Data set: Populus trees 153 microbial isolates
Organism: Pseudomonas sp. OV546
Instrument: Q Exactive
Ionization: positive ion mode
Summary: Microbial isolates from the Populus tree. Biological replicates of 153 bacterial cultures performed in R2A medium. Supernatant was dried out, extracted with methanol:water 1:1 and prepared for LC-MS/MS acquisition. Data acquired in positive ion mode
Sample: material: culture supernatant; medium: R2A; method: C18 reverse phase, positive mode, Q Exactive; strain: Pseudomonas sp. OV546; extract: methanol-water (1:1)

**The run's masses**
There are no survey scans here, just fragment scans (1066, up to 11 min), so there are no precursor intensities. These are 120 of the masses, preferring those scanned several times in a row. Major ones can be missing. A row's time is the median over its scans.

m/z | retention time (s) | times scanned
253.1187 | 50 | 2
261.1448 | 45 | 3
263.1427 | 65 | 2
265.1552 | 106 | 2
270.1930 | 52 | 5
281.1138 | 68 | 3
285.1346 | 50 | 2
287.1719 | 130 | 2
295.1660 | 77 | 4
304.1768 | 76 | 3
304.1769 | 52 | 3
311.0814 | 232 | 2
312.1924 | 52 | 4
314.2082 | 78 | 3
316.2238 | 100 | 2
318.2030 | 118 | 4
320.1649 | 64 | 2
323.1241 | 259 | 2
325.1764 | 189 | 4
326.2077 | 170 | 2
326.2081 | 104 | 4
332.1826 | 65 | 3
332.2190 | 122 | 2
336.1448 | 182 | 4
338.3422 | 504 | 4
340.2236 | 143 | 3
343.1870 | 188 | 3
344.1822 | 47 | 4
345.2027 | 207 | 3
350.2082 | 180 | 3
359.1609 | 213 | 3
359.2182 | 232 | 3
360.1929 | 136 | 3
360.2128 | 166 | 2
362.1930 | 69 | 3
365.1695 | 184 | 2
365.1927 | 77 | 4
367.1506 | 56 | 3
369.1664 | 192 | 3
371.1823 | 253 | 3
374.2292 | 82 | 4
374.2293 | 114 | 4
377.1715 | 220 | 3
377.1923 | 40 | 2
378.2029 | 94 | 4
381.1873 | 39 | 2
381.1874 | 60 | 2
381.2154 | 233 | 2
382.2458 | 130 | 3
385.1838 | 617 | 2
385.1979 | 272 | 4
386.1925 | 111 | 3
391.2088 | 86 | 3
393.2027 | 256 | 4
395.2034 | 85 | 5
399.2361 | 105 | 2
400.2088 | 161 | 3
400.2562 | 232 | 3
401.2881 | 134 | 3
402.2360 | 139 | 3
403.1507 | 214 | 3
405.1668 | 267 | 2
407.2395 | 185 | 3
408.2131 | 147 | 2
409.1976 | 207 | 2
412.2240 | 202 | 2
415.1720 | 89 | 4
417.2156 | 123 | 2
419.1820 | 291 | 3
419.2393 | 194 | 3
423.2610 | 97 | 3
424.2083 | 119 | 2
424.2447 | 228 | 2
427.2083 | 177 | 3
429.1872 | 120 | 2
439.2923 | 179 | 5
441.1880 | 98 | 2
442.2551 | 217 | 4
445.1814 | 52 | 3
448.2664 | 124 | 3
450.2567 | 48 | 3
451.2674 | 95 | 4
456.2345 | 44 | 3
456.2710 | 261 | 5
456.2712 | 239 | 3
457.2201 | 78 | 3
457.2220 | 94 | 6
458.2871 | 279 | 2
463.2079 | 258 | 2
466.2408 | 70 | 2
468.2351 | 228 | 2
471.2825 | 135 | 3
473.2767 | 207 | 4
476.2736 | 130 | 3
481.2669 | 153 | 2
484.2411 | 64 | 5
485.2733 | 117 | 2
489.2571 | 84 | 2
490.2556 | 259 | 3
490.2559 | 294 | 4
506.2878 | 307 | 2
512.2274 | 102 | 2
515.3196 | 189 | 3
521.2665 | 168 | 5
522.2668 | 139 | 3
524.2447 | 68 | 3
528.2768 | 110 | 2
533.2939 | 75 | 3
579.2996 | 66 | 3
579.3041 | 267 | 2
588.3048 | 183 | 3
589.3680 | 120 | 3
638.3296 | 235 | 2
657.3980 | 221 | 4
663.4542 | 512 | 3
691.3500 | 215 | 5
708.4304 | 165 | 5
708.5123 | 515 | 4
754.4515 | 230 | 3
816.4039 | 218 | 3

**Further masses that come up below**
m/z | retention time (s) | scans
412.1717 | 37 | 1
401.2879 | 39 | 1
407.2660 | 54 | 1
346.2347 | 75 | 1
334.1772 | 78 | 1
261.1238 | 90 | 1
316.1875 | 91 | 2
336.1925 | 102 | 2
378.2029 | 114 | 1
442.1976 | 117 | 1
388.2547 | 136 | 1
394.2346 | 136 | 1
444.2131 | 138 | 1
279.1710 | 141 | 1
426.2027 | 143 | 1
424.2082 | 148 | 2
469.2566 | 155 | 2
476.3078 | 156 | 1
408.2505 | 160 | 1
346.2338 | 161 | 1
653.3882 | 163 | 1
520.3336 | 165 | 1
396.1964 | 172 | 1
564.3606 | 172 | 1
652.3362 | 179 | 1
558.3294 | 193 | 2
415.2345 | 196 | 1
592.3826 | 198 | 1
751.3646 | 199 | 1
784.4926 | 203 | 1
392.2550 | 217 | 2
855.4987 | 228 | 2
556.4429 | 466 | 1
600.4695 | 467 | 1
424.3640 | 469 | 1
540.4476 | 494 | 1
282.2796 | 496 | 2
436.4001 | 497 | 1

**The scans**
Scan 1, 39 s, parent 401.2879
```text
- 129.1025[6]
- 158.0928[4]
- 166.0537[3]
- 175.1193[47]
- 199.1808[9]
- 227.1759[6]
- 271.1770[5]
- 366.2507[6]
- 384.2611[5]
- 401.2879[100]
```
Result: [M+H]+ of C18H36N6O4; a weak lead is CCCCC(NC(=O)C(N)C(C)CC)C(=O)NC(CCCN=C(N)N)C(=O)O or something close to it. Estimated probability 0.52. Likely class: Polypeptides.
Fragment ions: m/z 401.2879 C18H37N6O4+ (precursor); m/z 384.2611 C18H34N5O4+ loss of NH3; m/z 366.2507 C18H32N5O3+ loss of H2O + NH3; m/z 271.1770 C12H23N4O3+; m/z 227.1759 C12H23N2O2+; m/z 199.1808 C11H23N2O+; m/z 175.1193 C6H15N4O2+; m/z 158.0928 C6H12N3O2+

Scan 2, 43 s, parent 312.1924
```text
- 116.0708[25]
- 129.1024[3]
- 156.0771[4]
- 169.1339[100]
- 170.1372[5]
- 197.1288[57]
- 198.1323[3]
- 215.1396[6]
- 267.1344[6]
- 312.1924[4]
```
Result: [M+H]+ of C15H25N3O4; a weak lead is Pro-Val-Pro, CC(C)C(NC(=O)C1CCCN1)C(=O)N1CCCC1C(=O)O or something close to it. Estimated probability 0.52. Likely class: Carboxylic acids and derivatives.
Possible structures for C15H25N3O4 [M+H]+ (probability): Pro-Val-Pro, CC(C)C(NC(=O)C1CCCN1)C(=O)N1CCCC1C(=O)O, p=0.42; Val-pro-pro, CC(C)C(N)C(=O)N1CCCC1C(=O)N1CCCC1C(=O)O, p=0.11; other, p=0.47
Fragment ions: m/z 312.1924 C15H26N3O4+ (precursor); m/z 267.1344 C13H19N2O4+ loss of C2H7N; m/z 215.1396 C10H19N2O3+ loss of C5H7NO; m/z 197.1288 C10H17N2O2+; m/z 169.1339 C9H17N2O+; m/z 116.0708 C5H10NO2+

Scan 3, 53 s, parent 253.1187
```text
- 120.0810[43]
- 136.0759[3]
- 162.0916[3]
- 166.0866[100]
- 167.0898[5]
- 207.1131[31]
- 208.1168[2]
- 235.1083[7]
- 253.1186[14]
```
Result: Level 3: C12H16N2O4 | [M+H]+ | Ser-phe or isomer | NC(CO)C(=O)NC(Cc1ccccc1)C(=O)O. Belongs to Carboxylic acids and derivatives.
Fragment ions: m/z 253.1186 C12H17N2O4+ (precursor); m/z 235.1083 C12H15N2O3+ loss of H2O; m/z 207.1131 C11H15N2O2+ loss of CH2O2; m/z 166.0866 C9H12NO2+ loss of C3H5NO2; m/z 162.0916 C10H12NO+ loss of C2H5NO3

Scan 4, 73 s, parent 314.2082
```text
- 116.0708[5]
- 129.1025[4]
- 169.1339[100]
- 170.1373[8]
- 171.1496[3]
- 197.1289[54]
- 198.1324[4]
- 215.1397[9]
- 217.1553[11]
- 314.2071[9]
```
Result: [M+H]+ of C15H27N3O4; probably Pro-Val-Val, CC(C)C(NC(=O)C(NC(=O)C1CCCN1)C(C)C)C(=O)O or a near isomer. Estimated probability 0.79. Likely class: Polypeptides.
Fragment ions: m/z 314.2071 C15H28N3O4+ (precursor); m/z 217.1553 C10H21N2O3+ loss of C5H7NO; m/z 215.1397 C10H19N2O3+ loss of C5H9NO; m/z 197.1289 C10H17N2O2+; m/z 169.1339 C9H17N2O+; m/z 116.0708 C5H10NO2+

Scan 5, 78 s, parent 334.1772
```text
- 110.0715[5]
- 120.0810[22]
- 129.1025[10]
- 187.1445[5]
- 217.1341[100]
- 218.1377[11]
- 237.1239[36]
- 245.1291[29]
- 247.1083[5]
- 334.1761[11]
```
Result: [M+H]+ of C17H23N3O4; a weak lead is Pro-Phe-Ala, CC(NC(=O)C(Cc1ccccc1)NC(=O)C1CCCN1)C(=O)O or something close to it. Estimated probability 0.52. Likely class: Polypeptides.
Possible structures for C17H23N3O4 [M+H]+ (probability): Pro-Phe-Ala, CC(NC(=O)C(Cc1ccccc1)NC(=O)C1CCCN1)C(=O)O, p=0.34; other, p=0.66
Fragment ions: m/z 334.1761 C17H24N3O4+ (precursor); m/z 247.1083 C13H15N2O3+ loss of C4H9NO; m/z 245.1291 C14H17N2O2+ loss of C3H7NO2; m/z 237.1239 C12H17N2O3+ loss of C5H7NO; m/z 217.1341 C13H17N2O+; m/z 187.1445 C9H19N2O2+; m/z 110.0715 C5H8N3+

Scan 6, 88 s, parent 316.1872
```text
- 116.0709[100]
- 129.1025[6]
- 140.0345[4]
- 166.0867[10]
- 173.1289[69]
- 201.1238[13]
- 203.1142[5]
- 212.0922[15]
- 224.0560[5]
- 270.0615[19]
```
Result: [M+H]+ of C14H25N3O5; a weak lead is Leu-Ser-Pro, CC(C)CC(N)C(=O)NC(CO)C(=O)N1CCCC1C(=O)O or something close to it. Estimated probability 0.51. Likely class: Carboxylic acids and derivatives.
Fragment ions: m/z 212.0922 C10H14NO4+; m/z 201.1238 C9H17N2O3+; m/z 173.1289 C8H17N2O2+; m/z 166.0867 C9H12NO2+; m/z 140.0345 C6H6NO3+; m/z 116.0709 C5H10NO2+

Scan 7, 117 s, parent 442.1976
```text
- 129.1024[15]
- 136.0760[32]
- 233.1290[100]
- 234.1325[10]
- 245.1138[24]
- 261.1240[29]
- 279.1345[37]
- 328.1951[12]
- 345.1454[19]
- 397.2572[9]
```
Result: [M+H]+ of C23H27N3O6; a weak lead is Pro-Tyr-Tyr, O=C(O)C(Cc1ccc(O)cc1)NC(=O)C(Cc1ccc(O)cc1)NC(=O)C1CCCN1 or something close to it. Estimated probability 0.52. Likely class: Polypeptides.
Possible structures for C23H27N3O6 [M+H]+ (probability): Pro-Tyr-Tyr, O=C(O)C(Cc1ccc(O)cc1)NC(=O)C(Cc1ccc(O)cc1)NC(=O)C1CCCN1, p=0.38; other, p=0.62
Fragment ions: m/z 345.1454 C18H21N2O5+ loss of C5H7NO; m/z 279.1345 C14H19N2O4+; m/z 261.1240 C14H17N2O3+; m/z 245.1138 C10H17N2O5+; m/z 233.1290 C13H17N2O2+

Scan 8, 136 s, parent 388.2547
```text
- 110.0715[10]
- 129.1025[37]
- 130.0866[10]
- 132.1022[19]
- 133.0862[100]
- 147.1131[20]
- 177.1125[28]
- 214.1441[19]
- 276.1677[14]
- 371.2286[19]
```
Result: Likely Octaethylene glycol, OCCOCCOCCOCCOCCOCCOCCOCCO (C16H34O9, [M+NH4]+). A better scan would help confirm this. Estimated probability 0.77.
Possible structures for C16H34O9 [M+NH4]+ (probability): Octaethylene glycol, OCCOCCOCCOCCOCCOCCOCCOCCO, p=0.77; other, p=0.23
Fragment ions: m/z 371.2286 C16H35O9+ loss of NH3; m/z 177.1125 C8H17O4+; m/z 133.0862 C6H13O3+

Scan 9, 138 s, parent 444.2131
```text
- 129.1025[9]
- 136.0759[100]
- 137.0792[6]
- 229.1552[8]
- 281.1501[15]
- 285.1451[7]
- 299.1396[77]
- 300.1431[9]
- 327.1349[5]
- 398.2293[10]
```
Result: [M+H]+ of C23H29N3O6; a weak lead is Tyr-Tyr-Val, CC(C)C(NC(=O)C(Cc1ccc(O)cc1)NC(=O)C(N)Cc1ccc(O)cc1)C(=O)O or something close to it. Estimated probability 0.55.
Fragment ions: m/z 327.1349 C18H19N2O4+; m/z 299.1396 C17H19N2O3+; m/z 285.1451 C13H21N2O5+; m/z 281.1501 C14H21N2O4+; m/z 229.1552 C11H21N2O3+

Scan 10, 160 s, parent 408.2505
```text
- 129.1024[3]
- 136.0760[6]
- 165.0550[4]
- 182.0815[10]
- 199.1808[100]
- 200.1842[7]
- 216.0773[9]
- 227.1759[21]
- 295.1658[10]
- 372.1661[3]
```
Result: [M+H]+ of C21H33N3O5; a weak lead is Ile-Leu-Tyr, CCC(C)C(N)C(=O)NC(CC(C)C)C(=O)NC(Cc1ccc(O)cc1)C(=O)O or something close to it. Estimated probability 0.52. Likely class: Polypeptides.
Fragment ions: m/z 295.1658 C15H23N2O4+; m/z 227.1759 C12H23N2O2+; m/z 216.0773 C11H10N3O2+; m/z 199.1808 C11H23N2O+; m/z 182.0815 C9H12NO3+

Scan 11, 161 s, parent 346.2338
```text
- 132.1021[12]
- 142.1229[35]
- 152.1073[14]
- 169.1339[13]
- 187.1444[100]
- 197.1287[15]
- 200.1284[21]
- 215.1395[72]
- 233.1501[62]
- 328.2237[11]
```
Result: [M+H]+ of C16H31N3O5; a weak lead is Thr-Leu-Ile, CCC(C)C(NC(=O)C(CC(C)C)NC(=O)C(N)C(C)O)C(=O)O or something close to it. Estimated probability 0.50.
Fragment ions: m/z 328.2237 C16H30N3O4+ loss of H2O; m/z 233.1501 C10H21N2O4+; m/z 215.1395 C10H19N2O3+; m/z 200.1284 C10H18NO3+; m/z 197.1287 C10H17N2O2+; m/z 187.1444 C9H19N2O2+; m/z 169.1339 C9H17N2O+; m/z 152.1073 C9H14NO+; m/z 142.1229 C8H16NO+; m/z 132.1021 C6H14NO2+

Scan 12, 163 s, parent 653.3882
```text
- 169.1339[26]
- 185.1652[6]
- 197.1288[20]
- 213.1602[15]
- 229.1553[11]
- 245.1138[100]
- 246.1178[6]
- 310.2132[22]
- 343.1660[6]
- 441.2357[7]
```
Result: [M+H]+ of C31H52N6O9; a weak lead is CC(C)CC(NC(=O)C(N)C(C)C)C(=O)N1CCCC1C(=O)NC(C(=O)N1CCCC1C(=O)NC(CCC(=O)O)C(=O)O)C(C)C or something close to it. Estimated probability 0.56.
Fragment ions: m/z 441.2357 C20H33N4O7+; m/z 310.2132 C16H28N3O3+; m/z 229.1553 C11H21N2O3+; m/z 213.1602 C11H21N2O2+; m/z 197.1288 C10H17N2O2+; m/z 185.1652 C10H21N2O+; m/z 169.1339 C9H17N2O+

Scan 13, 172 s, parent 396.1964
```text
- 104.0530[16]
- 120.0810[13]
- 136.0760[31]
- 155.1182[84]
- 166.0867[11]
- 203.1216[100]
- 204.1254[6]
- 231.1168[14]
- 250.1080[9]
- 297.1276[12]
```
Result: [M+H]+ of C19H29N3O4S; probably Val-Met-Phe, CSCCC(NC(=O)C(N)C(C)C)C(=O)NC(Cc1ccccc1)C(=O)O or a near isomer. Estimated probability 0.71. Likely class: Polypeptides.
Fragment ions: m/z 297.1276 C14H21N2O3S+ loss of C5H9NO; m/z 250.1080 C13H16NO4+; m/z 203.1216 C9H19N2OS+; m/z 166.0867 C9H12NO2+; m/z 155.1182 C8H15N2O+; m/z 104.0530 C4H10NS+

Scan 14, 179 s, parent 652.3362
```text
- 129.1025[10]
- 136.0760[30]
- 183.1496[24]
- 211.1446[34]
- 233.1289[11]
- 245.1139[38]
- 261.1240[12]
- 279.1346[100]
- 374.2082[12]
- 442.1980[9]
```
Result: [M+H]+ of C34H45N5O8; a weak lead is CC(C)CC(N)C(=O)N1CCCC1C(=O)NC(Cc1ccc(O)cc1)C(=O)N1CCCC1C(=O)NC(Cc1ccc(O)cc1)C(=O)O or something close to it. Estimated probability 0.51.
Possible structures for C34H45N5O8 [M+H]+ (probability): CC(C)CC(N)C(=O)N1CCCC1C(=O)NC(Cc1ccc(O)cc1)C(=O)N1CCCC1C(=O)NC(Cc1ccc(O)cc1)C(=O)O, p=0.24; CCC(C)C(N)C(=O)N1CCCC1C(=O)NC(Cc1ccc(O)cc1)C(=O)N1CCCC1C(=O)NC(Cc1ccc(O)cc1)C(=O)O (in silico), p=0.04; other, p=0.72
Fragment ions: m/z 442.1980 C23H28N3O6+; m/z 374.2082 C20H28N3O4+; m/z 279.1346 C14H19N2O4+; m/z 261.1240 C14H17N2O3+; m/z 245.1139 C10H17N2O5+; m/z 233.1289 C13H17N2O2+; m/z 211.1446 C11H19N2O2+; m/z 183.1496 C10H19N2O+

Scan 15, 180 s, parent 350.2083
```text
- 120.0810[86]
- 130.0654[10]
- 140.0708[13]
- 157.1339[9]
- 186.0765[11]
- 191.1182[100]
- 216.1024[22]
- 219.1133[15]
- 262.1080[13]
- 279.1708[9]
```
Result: [M+H]+ of C18H27N3O4; a weak lead is Leu-Ala-Phe, CC(C)CC(N)C(=O)NC(C)C(=O)NC(Cc1ccccc1)C(=O)O or something close to it. Estimated probability 0.51.
Fragment ions: m/z 279.1708 C15H23N2O3+ loss of C3H5NO; m/z 262.1080 C14H16NO4+ loss of C4H12N2; m/z 219.1133 C12H15N2O2+; m/z 216.1024 C13H14NO2+; m/z 191.1182 C11H15N2O+; m/z 186.0765 C8H12NO4+; m/z 157.1339 C8H17N2O+; m/z 140.0708 C7H10NO2+; m/z 130.0654 C9H8N+

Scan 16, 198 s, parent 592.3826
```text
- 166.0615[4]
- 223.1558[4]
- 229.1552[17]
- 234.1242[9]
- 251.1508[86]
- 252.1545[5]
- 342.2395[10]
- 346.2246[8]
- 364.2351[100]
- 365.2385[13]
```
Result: [M+H]+ of C29H49N7O6; a weak lead is CCC(C)C(NC(=O)C1CCCN1C(=O)C(Cc1cnc[nH]1)NC(=O)C(CC(C)C)NC(=O)C(N)CC(C)C)C(=O)O or something close to it. Estimated probability 0.52. Likely class: Polypeptides.
Fragment ions: m/z 364.2351 C18H30N5O3+; m/z 346.2246 C18H28N5O2+; m/z 251.1508 C12H19N4O2+; m/z 234.1242 C12H16N3O2+; m/z 229.1552 C11H21N2O3+; m/z 223.1558 C11H19N4O+; m/z 166.0615 C7H8N3O2+

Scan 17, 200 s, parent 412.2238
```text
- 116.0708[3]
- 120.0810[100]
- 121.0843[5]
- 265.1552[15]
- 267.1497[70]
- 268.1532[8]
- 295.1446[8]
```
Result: [M+H]+ of C23H29N3O4; probably Phe-Phe-Val, CC(C)C(NC(=O)C(Cc1ccccc1)NC(=O)C(N)Cc1ccccc1)C(=O)O or a near isomer. Estimated probability 0.73. Likely class: Carboxylic acids and derivatives.
Fragment ions: m/z 295.1446 C18H19N2O2+; m/z 267.1497 C17H19N2O+; m/z 265.1552 C14H21N2O3+

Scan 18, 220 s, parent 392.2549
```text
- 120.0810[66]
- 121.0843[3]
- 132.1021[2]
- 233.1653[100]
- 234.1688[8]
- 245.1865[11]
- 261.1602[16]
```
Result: [M+H]+ of C21H33N3O4; a weak lead is Phe-Leu-Leu, CC(C)CC(NC(=O)C(CC(C)C)NC(=O)C(N)Cc1ccccc1)C(=O)O or something close to it. Estimated probability 0.53. Likely class: Polypeptides.
Possible structures for C21H33N3O4 [M+H]+ (probability): Phe-Leu-Leu, CC(C)CC(NC(=O)C(CC(C)C)NC(=O)C(N)Cc1ccccc1)C(=O)O, p=0.34; Phe-Leu-Ile, CCC(C)C(NC(=O)C(CC(C)C)NC(=O)C(N)Cc1ccccc1)C(=O)O, p=0.14; Phe-Ile-Leu, CCC(C)C(NC(=O)C(N)Cc1ccccc1)C(=O)NC(CC(C)C)C(=O)O, p=0.08; Phe-Ile-Ile, CCC(C)C(NC(=O)C(NC(=O)C(N)Cc1ccccc1)C(C)CC)C(=O)O, p=0.05; other, p=0.39
Fragment ions: m/z 261.1602 C15H21N2O2+; m/z 245.1865 C12H25N2O3+; m/z 233.1653 C14H21N2O+

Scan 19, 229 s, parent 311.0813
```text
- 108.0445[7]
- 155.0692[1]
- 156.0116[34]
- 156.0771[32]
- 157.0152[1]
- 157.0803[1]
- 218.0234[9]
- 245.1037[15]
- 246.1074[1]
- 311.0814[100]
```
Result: Sulfadimethoxine, C12H14N4O4S, [M+H]+, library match (level 2). SMILES COc1cc(NS(=O)(=O)c2ccc(N)cc2)nc(OC)n1. Compound class: Benzenoids / Benzene and substituted derivatives.
Fragment ions: m/z 311.0814 C12H15N4O4S+ (precursor); m/z 245.1037 C12H13N4O2+ loss of H2O2S; m/z 218.0234 C6H8N3O4S+ loss of C6H7N; m/z 156.0771 C6H10N3O2+; m/z 156.0116 C6H6NO2S+; m/z 108.0445 C6H6NO+

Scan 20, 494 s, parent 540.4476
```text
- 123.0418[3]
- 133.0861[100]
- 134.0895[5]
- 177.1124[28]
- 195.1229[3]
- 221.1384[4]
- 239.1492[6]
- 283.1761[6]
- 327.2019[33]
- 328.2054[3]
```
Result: [M+NH4]+ of C28H58O8; a weak lead is CCCCCCCCCCCCCCOCCOCCOCCOCCOCCOCCOCCO or something close to it. Estimated probability 0.51. Likely class: Organooxygen compounds.
Fragment ions: m/z 327.2019 C14H31O8+; m/z 283.1761 C12H27O7+; m/z 239.1492 C10H23O6+

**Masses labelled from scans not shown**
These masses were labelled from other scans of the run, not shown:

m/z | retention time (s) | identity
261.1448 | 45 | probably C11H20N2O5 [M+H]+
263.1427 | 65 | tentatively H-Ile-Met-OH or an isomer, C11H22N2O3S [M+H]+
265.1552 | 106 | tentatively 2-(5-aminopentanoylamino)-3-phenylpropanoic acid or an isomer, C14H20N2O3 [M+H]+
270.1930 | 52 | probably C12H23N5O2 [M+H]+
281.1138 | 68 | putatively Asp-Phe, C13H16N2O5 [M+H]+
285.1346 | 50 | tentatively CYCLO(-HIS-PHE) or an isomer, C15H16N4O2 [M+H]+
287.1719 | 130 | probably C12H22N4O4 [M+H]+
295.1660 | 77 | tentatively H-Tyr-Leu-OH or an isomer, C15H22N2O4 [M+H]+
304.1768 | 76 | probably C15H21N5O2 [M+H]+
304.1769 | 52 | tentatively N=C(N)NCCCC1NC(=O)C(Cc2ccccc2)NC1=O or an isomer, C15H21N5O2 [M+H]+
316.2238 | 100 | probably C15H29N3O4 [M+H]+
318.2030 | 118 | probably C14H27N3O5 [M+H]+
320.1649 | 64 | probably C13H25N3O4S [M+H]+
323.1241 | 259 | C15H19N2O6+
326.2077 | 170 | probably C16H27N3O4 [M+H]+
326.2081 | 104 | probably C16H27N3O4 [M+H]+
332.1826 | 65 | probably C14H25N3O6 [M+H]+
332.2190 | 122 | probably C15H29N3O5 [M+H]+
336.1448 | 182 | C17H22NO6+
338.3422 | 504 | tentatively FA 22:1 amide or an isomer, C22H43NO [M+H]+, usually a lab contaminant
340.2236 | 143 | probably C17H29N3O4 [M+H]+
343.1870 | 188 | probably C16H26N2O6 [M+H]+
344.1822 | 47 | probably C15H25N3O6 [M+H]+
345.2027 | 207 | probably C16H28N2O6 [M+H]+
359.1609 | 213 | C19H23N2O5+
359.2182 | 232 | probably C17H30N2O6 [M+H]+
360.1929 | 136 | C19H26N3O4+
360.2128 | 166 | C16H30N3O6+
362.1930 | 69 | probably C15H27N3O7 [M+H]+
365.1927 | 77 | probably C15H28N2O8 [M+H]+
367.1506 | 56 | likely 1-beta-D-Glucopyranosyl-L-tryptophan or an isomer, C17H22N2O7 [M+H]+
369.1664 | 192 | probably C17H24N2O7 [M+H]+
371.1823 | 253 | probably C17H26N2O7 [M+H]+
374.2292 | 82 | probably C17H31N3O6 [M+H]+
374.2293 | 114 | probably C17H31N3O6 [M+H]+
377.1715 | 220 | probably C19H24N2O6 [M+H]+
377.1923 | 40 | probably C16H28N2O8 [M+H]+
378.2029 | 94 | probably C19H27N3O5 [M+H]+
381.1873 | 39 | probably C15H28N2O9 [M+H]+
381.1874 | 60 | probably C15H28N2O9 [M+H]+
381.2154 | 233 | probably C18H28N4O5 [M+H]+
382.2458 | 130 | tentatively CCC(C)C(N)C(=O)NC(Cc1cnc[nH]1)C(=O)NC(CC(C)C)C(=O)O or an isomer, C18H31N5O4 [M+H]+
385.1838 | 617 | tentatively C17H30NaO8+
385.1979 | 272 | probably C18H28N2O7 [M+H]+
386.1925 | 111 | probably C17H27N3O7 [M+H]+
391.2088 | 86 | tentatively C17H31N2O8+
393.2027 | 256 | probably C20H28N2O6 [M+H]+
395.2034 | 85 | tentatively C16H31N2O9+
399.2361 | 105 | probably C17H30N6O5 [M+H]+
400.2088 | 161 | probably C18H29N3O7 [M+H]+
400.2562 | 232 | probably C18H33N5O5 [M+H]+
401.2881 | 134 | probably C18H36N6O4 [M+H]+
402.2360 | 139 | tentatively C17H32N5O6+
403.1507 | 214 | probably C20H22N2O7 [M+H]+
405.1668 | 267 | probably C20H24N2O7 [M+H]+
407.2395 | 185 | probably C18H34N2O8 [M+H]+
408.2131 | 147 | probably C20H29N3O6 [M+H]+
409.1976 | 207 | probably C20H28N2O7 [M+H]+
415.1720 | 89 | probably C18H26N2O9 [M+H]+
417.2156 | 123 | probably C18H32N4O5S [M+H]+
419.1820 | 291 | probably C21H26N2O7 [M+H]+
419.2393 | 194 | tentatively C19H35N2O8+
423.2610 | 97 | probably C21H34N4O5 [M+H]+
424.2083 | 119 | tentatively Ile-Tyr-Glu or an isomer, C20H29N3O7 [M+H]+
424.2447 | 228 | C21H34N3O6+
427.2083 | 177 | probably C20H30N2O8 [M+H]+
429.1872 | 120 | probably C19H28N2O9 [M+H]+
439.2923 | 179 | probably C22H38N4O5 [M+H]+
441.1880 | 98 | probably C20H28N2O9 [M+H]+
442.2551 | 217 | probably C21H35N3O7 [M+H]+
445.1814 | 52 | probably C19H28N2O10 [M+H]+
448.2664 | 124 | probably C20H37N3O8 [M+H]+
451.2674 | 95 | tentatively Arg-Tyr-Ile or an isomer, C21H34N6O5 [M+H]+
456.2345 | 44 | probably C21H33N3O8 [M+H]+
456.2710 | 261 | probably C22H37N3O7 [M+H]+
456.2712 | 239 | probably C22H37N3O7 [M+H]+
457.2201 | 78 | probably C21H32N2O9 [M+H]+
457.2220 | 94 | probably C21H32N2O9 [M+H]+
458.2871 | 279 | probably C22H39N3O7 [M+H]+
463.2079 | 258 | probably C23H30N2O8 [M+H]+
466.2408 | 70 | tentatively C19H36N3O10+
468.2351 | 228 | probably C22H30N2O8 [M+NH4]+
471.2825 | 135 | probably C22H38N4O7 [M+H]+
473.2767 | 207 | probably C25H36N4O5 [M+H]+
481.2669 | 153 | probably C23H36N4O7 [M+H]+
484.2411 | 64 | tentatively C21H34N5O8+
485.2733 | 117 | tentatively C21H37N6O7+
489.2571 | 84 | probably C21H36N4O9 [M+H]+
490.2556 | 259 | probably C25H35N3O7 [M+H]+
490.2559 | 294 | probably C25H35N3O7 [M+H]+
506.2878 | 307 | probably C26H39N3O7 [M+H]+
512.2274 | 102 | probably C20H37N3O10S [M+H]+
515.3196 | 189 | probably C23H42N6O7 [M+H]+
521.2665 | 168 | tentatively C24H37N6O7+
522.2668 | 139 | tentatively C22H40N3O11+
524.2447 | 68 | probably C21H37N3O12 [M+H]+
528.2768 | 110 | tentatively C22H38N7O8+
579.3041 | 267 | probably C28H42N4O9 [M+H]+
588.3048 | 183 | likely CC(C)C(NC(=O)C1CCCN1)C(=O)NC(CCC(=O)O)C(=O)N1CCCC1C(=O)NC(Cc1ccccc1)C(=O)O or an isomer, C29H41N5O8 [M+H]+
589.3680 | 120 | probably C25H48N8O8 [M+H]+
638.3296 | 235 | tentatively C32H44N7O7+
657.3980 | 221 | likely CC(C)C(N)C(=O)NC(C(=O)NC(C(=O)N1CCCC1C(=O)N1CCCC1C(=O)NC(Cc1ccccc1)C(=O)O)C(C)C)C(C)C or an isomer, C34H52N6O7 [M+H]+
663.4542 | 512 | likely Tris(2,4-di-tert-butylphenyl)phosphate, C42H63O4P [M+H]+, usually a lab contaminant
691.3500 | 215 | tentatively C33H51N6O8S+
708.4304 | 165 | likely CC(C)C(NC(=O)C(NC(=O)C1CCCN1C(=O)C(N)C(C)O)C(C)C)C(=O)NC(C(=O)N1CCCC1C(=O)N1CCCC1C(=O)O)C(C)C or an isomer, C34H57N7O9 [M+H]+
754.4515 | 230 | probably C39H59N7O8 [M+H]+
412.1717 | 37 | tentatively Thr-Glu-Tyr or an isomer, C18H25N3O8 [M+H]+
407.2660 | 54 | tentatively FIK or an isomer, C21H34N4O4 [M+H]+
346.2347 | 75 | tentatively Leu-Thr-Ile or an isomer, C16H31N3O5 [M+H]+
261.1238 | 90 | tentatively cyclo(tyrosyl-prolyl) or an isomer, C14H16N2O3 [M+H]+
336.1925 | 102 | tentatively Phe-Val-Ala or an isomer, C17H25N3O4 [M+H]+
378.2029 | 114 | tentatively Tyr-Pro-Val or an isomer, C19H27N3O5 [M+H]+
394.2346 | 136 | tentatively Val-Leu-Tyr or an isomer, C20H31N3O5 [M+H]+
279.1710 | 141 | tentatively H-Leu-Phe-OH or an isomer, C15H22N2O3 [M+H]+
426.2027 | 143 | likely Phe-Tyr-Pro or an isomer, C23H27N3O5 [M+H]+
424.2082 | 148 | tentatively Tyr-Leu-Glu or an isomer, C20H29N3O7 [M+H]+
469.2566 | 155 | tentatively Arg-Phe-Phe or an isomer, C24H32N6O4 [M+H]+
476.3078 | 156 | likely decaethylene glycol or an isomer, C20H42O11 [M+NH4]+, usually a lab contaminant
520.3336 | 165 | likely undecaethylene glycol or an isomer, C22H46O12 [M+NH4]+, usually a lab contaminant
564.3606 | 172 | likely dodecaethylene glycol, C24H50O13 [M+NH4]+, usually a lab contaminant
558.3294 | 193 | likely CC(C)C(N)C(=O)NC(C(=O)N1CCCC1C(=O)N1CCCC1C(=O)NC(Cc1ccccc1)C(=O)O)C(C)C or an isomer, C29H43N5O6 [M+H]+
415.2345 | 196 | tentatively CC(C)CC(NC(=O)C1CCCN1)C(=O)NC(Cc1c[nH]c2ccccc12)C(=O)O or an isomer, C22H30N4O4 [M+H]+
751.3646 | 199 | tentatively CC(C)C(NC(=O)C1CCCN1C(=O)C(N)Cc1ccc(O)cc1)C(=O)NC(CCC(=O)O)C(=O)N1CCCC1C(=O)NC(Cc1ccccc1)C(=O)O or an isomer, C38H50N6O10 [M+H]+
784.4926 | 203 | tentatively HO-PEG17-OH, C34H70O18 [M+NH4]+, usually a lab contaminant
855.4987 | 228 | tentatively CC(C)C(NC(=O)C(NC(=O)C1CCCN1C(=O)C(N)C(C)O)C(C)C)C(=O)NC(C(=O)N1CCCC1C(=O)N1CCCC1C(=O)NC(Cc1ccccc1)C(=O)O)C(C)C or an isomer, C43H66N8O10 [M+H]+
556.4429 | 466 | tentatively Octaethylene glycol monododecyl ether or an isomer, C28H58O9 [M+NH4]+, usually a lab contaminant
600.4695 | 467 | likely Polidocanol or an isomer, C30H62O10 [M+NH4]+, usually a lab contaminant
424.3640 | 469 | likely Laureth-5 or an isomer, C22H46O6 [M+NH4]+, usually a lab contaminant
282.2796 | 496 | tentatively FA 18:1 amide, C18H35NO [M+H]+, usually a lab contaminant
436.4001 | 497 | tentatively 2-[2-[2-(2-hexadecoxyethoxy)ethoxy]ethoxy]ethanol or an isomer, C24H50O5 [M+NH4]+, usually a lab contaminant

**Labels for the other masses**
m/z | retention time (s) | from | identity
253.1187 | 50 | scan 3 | tentatively Ser-phe or an isomer, C12H16N2O4 [M+H]+
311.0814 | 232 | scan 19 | putatively Sulfadimethoxine, C12H14N4O4S [M+H]+, often an added standard
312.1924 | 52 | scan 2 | tentatively Pro-Val-Pro or an isomer, C15H25N3O4 [M+H]+
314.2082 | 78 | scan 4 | likely Pro-Val-Val or an isomer, C15H27N3O4 [M+H]+
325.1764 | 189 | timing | probably [M+H-H2O]+ of the molecule that gives 343.1870 (C16H26N2O6)
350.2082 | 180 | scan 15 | tentatively Leu-Ala-Phe or an isomer, C18H27N3O4 [M+H]+
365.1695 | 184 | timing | probably [M+Na]+ of the molecule that gives 343.1870 (C16H26N2O6)
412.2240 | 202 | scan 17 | likely Phe-Phe-Val or an isomer, C23H29N3O4 [M+H]+
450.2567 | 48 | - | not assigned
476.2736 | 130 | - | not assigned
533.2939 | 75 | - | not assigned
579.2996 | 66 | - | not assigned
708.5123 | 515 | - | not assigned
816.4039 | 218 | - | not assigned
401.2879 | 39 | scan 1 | tentatively CCCCC(NC(=O)C(N)C(C)CC)C(=O)NC(CCCN=C(N)N)C(=O)O or an isomer, C18H36N6O4 [M+H]+
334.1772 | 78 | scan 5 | tentatively Pro-Phe-Ala or an isomer, C17H23N3O4 [M+H]+
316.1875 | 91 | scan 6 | tentatively Leu-Ser-Pro or an isomer, C14H25N3O5 [M+H]+
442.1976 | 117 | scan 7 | tentatively Pro-Tyr-Tyr or an isomer, C23H27N3O6 [M+H]+
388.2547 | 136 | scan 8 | likely Octaethylene glycol, C16H34O9 [M+NH4]+, usually a lab contaminant
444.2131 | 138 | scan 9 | tentatively Tyr-Tyr-Val or an isomer, C23H29N3O6 [M+H]+
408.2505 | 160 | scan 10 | tentatively Ile-Leu-Tyr or an isomer, C21H33N3O5 [M+H]+
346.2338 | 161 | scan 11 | tentatively Thr-Leu-Ile or an isomer, C16H31N3O5 [M+H]+
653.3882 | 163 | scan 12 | tentatively CC(C)CC(NC(=O)C(N)C(C)C)C(=O)N1CCCC1C(=O)NC(C(=O)N1CCCC1C(=O)NC(CCC(=O)O)C(=O)O)C(C)C or an isomer, C31H52N6O9 [M+H]+
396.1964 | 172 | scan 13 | likely Val-Met-Phe or an isomer, C19H29N3O4S [M+H]+
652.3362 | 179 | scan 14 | tentatively CC(C)CC(N)C(=O)N1CCCC1C(=O)NC(Cc1ccc(O)cc1)C(=O)N1CCCC1C(=O)NC(Cc1ccc(O)cc1)C(=O)O or an isomer, C34H45N5O8 [M+H]+
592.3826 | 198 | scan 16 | tentatively CCC(C)C(NC(=O)C1CCCN1C(=O)C(Cc1cnc[nH]1)NC(=O)C(CC(C)C)NC(=O)C(N)CC(C)C)C(=O)O or an isomer, C29H49N7O6 [M+H]+
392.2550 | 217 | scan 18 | tentatively Phe-Leu-Leu or an isomer, C21H33N3O4 [M+H]+
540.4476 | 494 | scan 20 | tentatively CCCCCCCCCCCCCCOCCOCCOCCOCCOCCOCCOCCO or an isomer, C28H58O8 [M+NH4]+, usually a lab contaminant

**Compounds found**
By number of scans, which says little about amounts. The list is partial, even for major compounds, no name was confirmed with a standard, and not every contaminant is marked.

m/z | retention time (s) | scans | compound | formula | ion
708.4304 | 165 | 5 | likely CC(C)C(NC(=O)C(NC(=O)C1CCCN1C(=O)C(N)C(C)O)C(C)C)C(=O)NC(C(=O)N1CCCC1C(=O)N1CCCC1C(=O)O)C(C)C or an isomer | C34H57N7O9 | [M+H]+
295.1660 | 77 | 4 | tentatively H-Tyr-Leu-OH or an isomer | C15H22N2O4 | [M+H]+
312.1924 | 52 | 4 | tentatively Pro-Val-Pro or an isomer | C15H25N3O4 | [M+H]+
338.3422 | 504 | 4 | tentatively FA 22:1 amide or an isomer, usually a lab contaminant | C22H43NO | [M+H]+
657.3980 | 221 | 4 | likely CC(C)C(N)C(=O)NC(C(=O)NC(C(=O)N1CCCC1C(=O)N1CCCC1C(=O)NC(Cc1ccccc1)C(=O)O)C(C)C)C(C)C or an isomer | C34H52N6O7 | [M+H]+
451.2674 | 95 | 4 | tentatively Arg-Tyr-Ile or an isomer | C21H34N6O5 | [M+H]+
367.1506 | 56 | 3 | likely 1-beta-D-Glucopyranosyl-L-tryptophan or an isomer | C17H22N2O7 | [M+H]+
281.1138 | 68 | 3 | putatively Asp-Phe | C13H16N2O5 | [M+H]+
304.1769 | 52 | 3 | tentatively N=C(N)NCCCC1NC(=O)C(Cc2ccccc2)NC1=O or an isomer | C15H21N5O2 | [M+H]+
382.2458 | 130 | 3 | tentatively CCC(C)C(N)C(=O)NC(Cc1cnc[nH]1)C(=O)NC(CC(C)C)C(=O)O or an isomer | C18H31N5O4 | [M+H]+
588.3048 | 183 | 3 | likely CC(C)C(NC(=O)C1CCCN1)C(=O)NC(CCC(=O)O)C(=O)N1CCCC1C(=O)NC(Cc1ccccc1)C(=O)O or an isomer | C29H41N5O8 | [M+H]+
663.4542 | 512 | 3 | likely Tris(2,4-di-tert-butylphenyl)phosphate, usually a lab contaminant | C42H63O4P | [M+H]+
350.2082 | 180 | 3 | tentatively Leu-Ala-Phe or an isomer | C18H27N3O4 | [M+H]+
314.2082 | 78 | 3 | likely Pro-Val-Val or an isomer | C15H27N3O4 | [M+H]+
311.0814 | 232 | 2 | putatively Sulfadimethoxine, often an added standard | C12H14N4O4S | [M+H]+
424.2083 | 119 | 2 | tentatively Ile-Tyr-Glu or an isomer | C20H29N3O7 | [M+H]+
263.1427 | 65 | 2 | tentatively H-Ile-Met-OH or an isomer | C11H22N2O3S | [M+H]+
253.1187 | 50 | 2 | tentatively Ser-phe or an isomer | C12H16N2O4 | [M+H]+
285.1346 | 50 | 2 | tentatively CYCLO(-HIS-PHE) or an isomer | C15H16N4O2 | [M+H]+
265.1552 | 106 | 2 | tentatively 2-(5-aminopentanoylamino)-3-phenylpropanoic acid or an isomer | C14H20N2O3 | [M+H]+
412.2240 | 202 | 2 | likely Phe-Phe-Val or an isomer | C23H29N3O4 | [M+H]+
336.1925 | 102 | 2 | tentatively Phe-Val-Ala or an isomer | C17H25N3O4 | [M+H]+
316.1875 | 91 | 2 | tentatively Leu-Ser-Pro or an isomer | C14H25N3O5 | [M+H]+
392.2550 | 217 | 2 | tentatively Phe-Leu-Leu or an isomer | C21H33N3O4 | [M+H]+
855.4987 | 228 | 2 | tentatively CC(C)C(NC(=O)C(NC(=O)C1CCCN1C(=O)C(N)C(C)O)C(C)C)C(=O)NC(C(=O)N1CCCC1C(=O)N1CCCC1C(=O)NC(Cc1ccccc1)C(=O)O)C(C)C or an isomer | C43H66N8O10 | [M+H]+
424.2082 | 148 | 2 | tentatively Tyr-Leu-Glu or an isomer | C20H29N3O7 | [M+H]+
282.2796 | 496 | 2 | tentatively FA 18:1 amide, usually a lab contaminant | C18H35NO | [M+H]+
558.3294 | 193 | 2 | likely CC(C)C(N)C(=O)NC(C(=O)N1CCCC1C(=O)N1CCCC1C(=O)NC(Cc1ccccc1)C(=O)O)C(C)C or an isomer | C29H43N5O6 | [M+H]+
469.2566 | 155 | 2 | tentatively Arg-Phe-Phe or an isomer | C24H32N6O4 | [M+H]+
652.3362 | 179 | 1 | tentatively CC(C)CC(N)C(=O)N1CCCC1C(=O)NC(Cc1ccc(O)cc1)C(=O)N1CCCC1C(=O)NC(Cc1ccc(O)cc1)C(=O)O or an isomer | C34H45N5O8 | [M+H]+
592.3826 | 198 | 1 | tentatively CCC(C)C(NC(=O)C1CCCN1C(=O)C(Cc1cnc[nH]1)NC(=O)C(CC(C)C)NC(=O)C(N)CC(C)C)C(=O)O or an isomer | C29H49N7O6 | [M+H]+
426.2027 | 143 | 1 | likely Phe-Tyr-Pro or an isomer | C23H27N3O5 | [M+H]+
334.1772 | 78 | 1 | tentatively Pro-Phe-Ala or an isomer | C17H23N3O4 | [M+H]+
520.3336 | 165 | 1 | likely undecaethylene glycol or an isomer, usually a lab contaminant | C22H46O12 | [M+NH4]+
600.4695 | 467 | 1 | likely Polidocanol or an isomer, usually a lab contaminant | C30H62O10 | [M+NH4]+
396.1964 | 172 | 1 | likely Val-Met-Phe or an isomer | C19H29N3O4S | [M+H]+
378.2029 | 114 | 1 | tentatively Tyr-Pro-Val or an isomer | C19H27N3O5 | [M+H]+
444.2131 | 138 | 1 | tentatively Tyr-Tyr-Val or an isomer | C23H29N3O6 | [M+H]+
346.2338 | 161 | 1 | tentatively Thr-Leu-Ile or an isomer | C16H31N3O5 | [M+H]+
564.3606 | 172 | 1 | likely dodecaethylene glycol, usually a lab contaminant | C24H50O13 | [M+NH4]+
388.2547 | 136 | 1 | likely Octaethylene glycol, usually a lab contaminant | C16H34O9 | [M+NH4]+
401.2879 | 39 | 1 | tentatively CCCCC(NC(=O)C(N)C(C)CC)C(=O)NC(CCCN=C(N)N)C(=O)O or an isomer | C18H36N6O4 | [M+H]+
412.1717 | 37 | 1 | tentatively Thr-Glu-Tyr or an isomer | C18H25N3O8 | [M+H]+
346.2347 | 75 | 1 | tentatively Leu-Thr-Ile or an isomer | C16H31N3O5 | [M+H]+
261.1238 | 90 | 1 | tentatively cyclo(tyrosyl-prolyl) or an isomer | C14H16N2O3 | [M+H]+
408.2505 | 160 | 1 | tentatively Ile-Leu-Tyr or an isomer | C21H33N3O5 | [M+H]+
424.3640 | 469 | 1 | likely Laureth-5 or an isomer, usually a lab contaminant | C22H46O6 | [M+NH4]+
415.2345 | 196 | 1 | tentatively CC(C)CC(NC(=O)C1CCCN1)C(=O)NC(Cc1c[nH]c2ccccc12)C(=O)O or an isomer | C22H30N4O4 | [M+H]+
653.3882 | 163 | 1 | tentatively CC(C)CC(NC(=O)C(N)C(C)C)C(=O)N1CCCC1C(=O)NC(C(=O)N1CCCC1C(=O)NC(CCC(=O)O)C(=O)O)C(C)C or an isomer | C31H52N6O9 | [M+H]+
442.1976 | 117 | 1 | tentatively Pro-Tyr-Tyr or an isomer | C23H27N3O6 | [M+H]+
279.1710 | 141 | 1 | tentatively H-Leu-Phe-OH or an isomer | C15H22N2O3 | [M+H]+
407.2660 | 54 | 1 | tentatively FIK or an isomer | C21H34N4O4 | [M+H]+
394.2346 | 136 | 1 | tentatively Val-Leu-Tyr or an isomer | C20H31N3O5 | [M+H]+
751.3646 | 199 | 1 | tentatively CC(C)C(NC(=O)C1CCCN1C(=O)C(N)Cc1ccc(O)cc1)C(=O)NC(CCC(=O)O)C(=O)N1CCCC1C(=O)NC(Cc1ccccc1)C(=O)O or an isomer | C38H50N6O10 | [M+H]+
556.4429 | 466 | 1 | tentatively Octaethylene glycol monododecyl ether or an isomer, usually a lab contaminant | C28H58O9 | [M+NH4]+
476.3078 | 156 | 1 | likely decaethylene glycol or an isomer, usually a lab contaminant | C20H42O11 | [M+NH4]+
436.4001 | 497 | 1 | tentatively 2-[2-[2-(2-hexadecoxyethoxy)ethoxy]ethoxy]ethanol or an isomer, usually a lab contaminant | C24H50O5 | [M+NH4]+
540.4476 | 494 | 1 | tentatively CCCCCCCCCCCCCCOCCOCCOCCOCCOCCOCCOCCO or an isomer, usually a lab contaminant | C28H58O8 | [M+NH4]+
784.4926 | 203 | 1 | tentatively HO-PEG17-OH, usually a lab contaminant | C34H70O18 | [M+NH4]+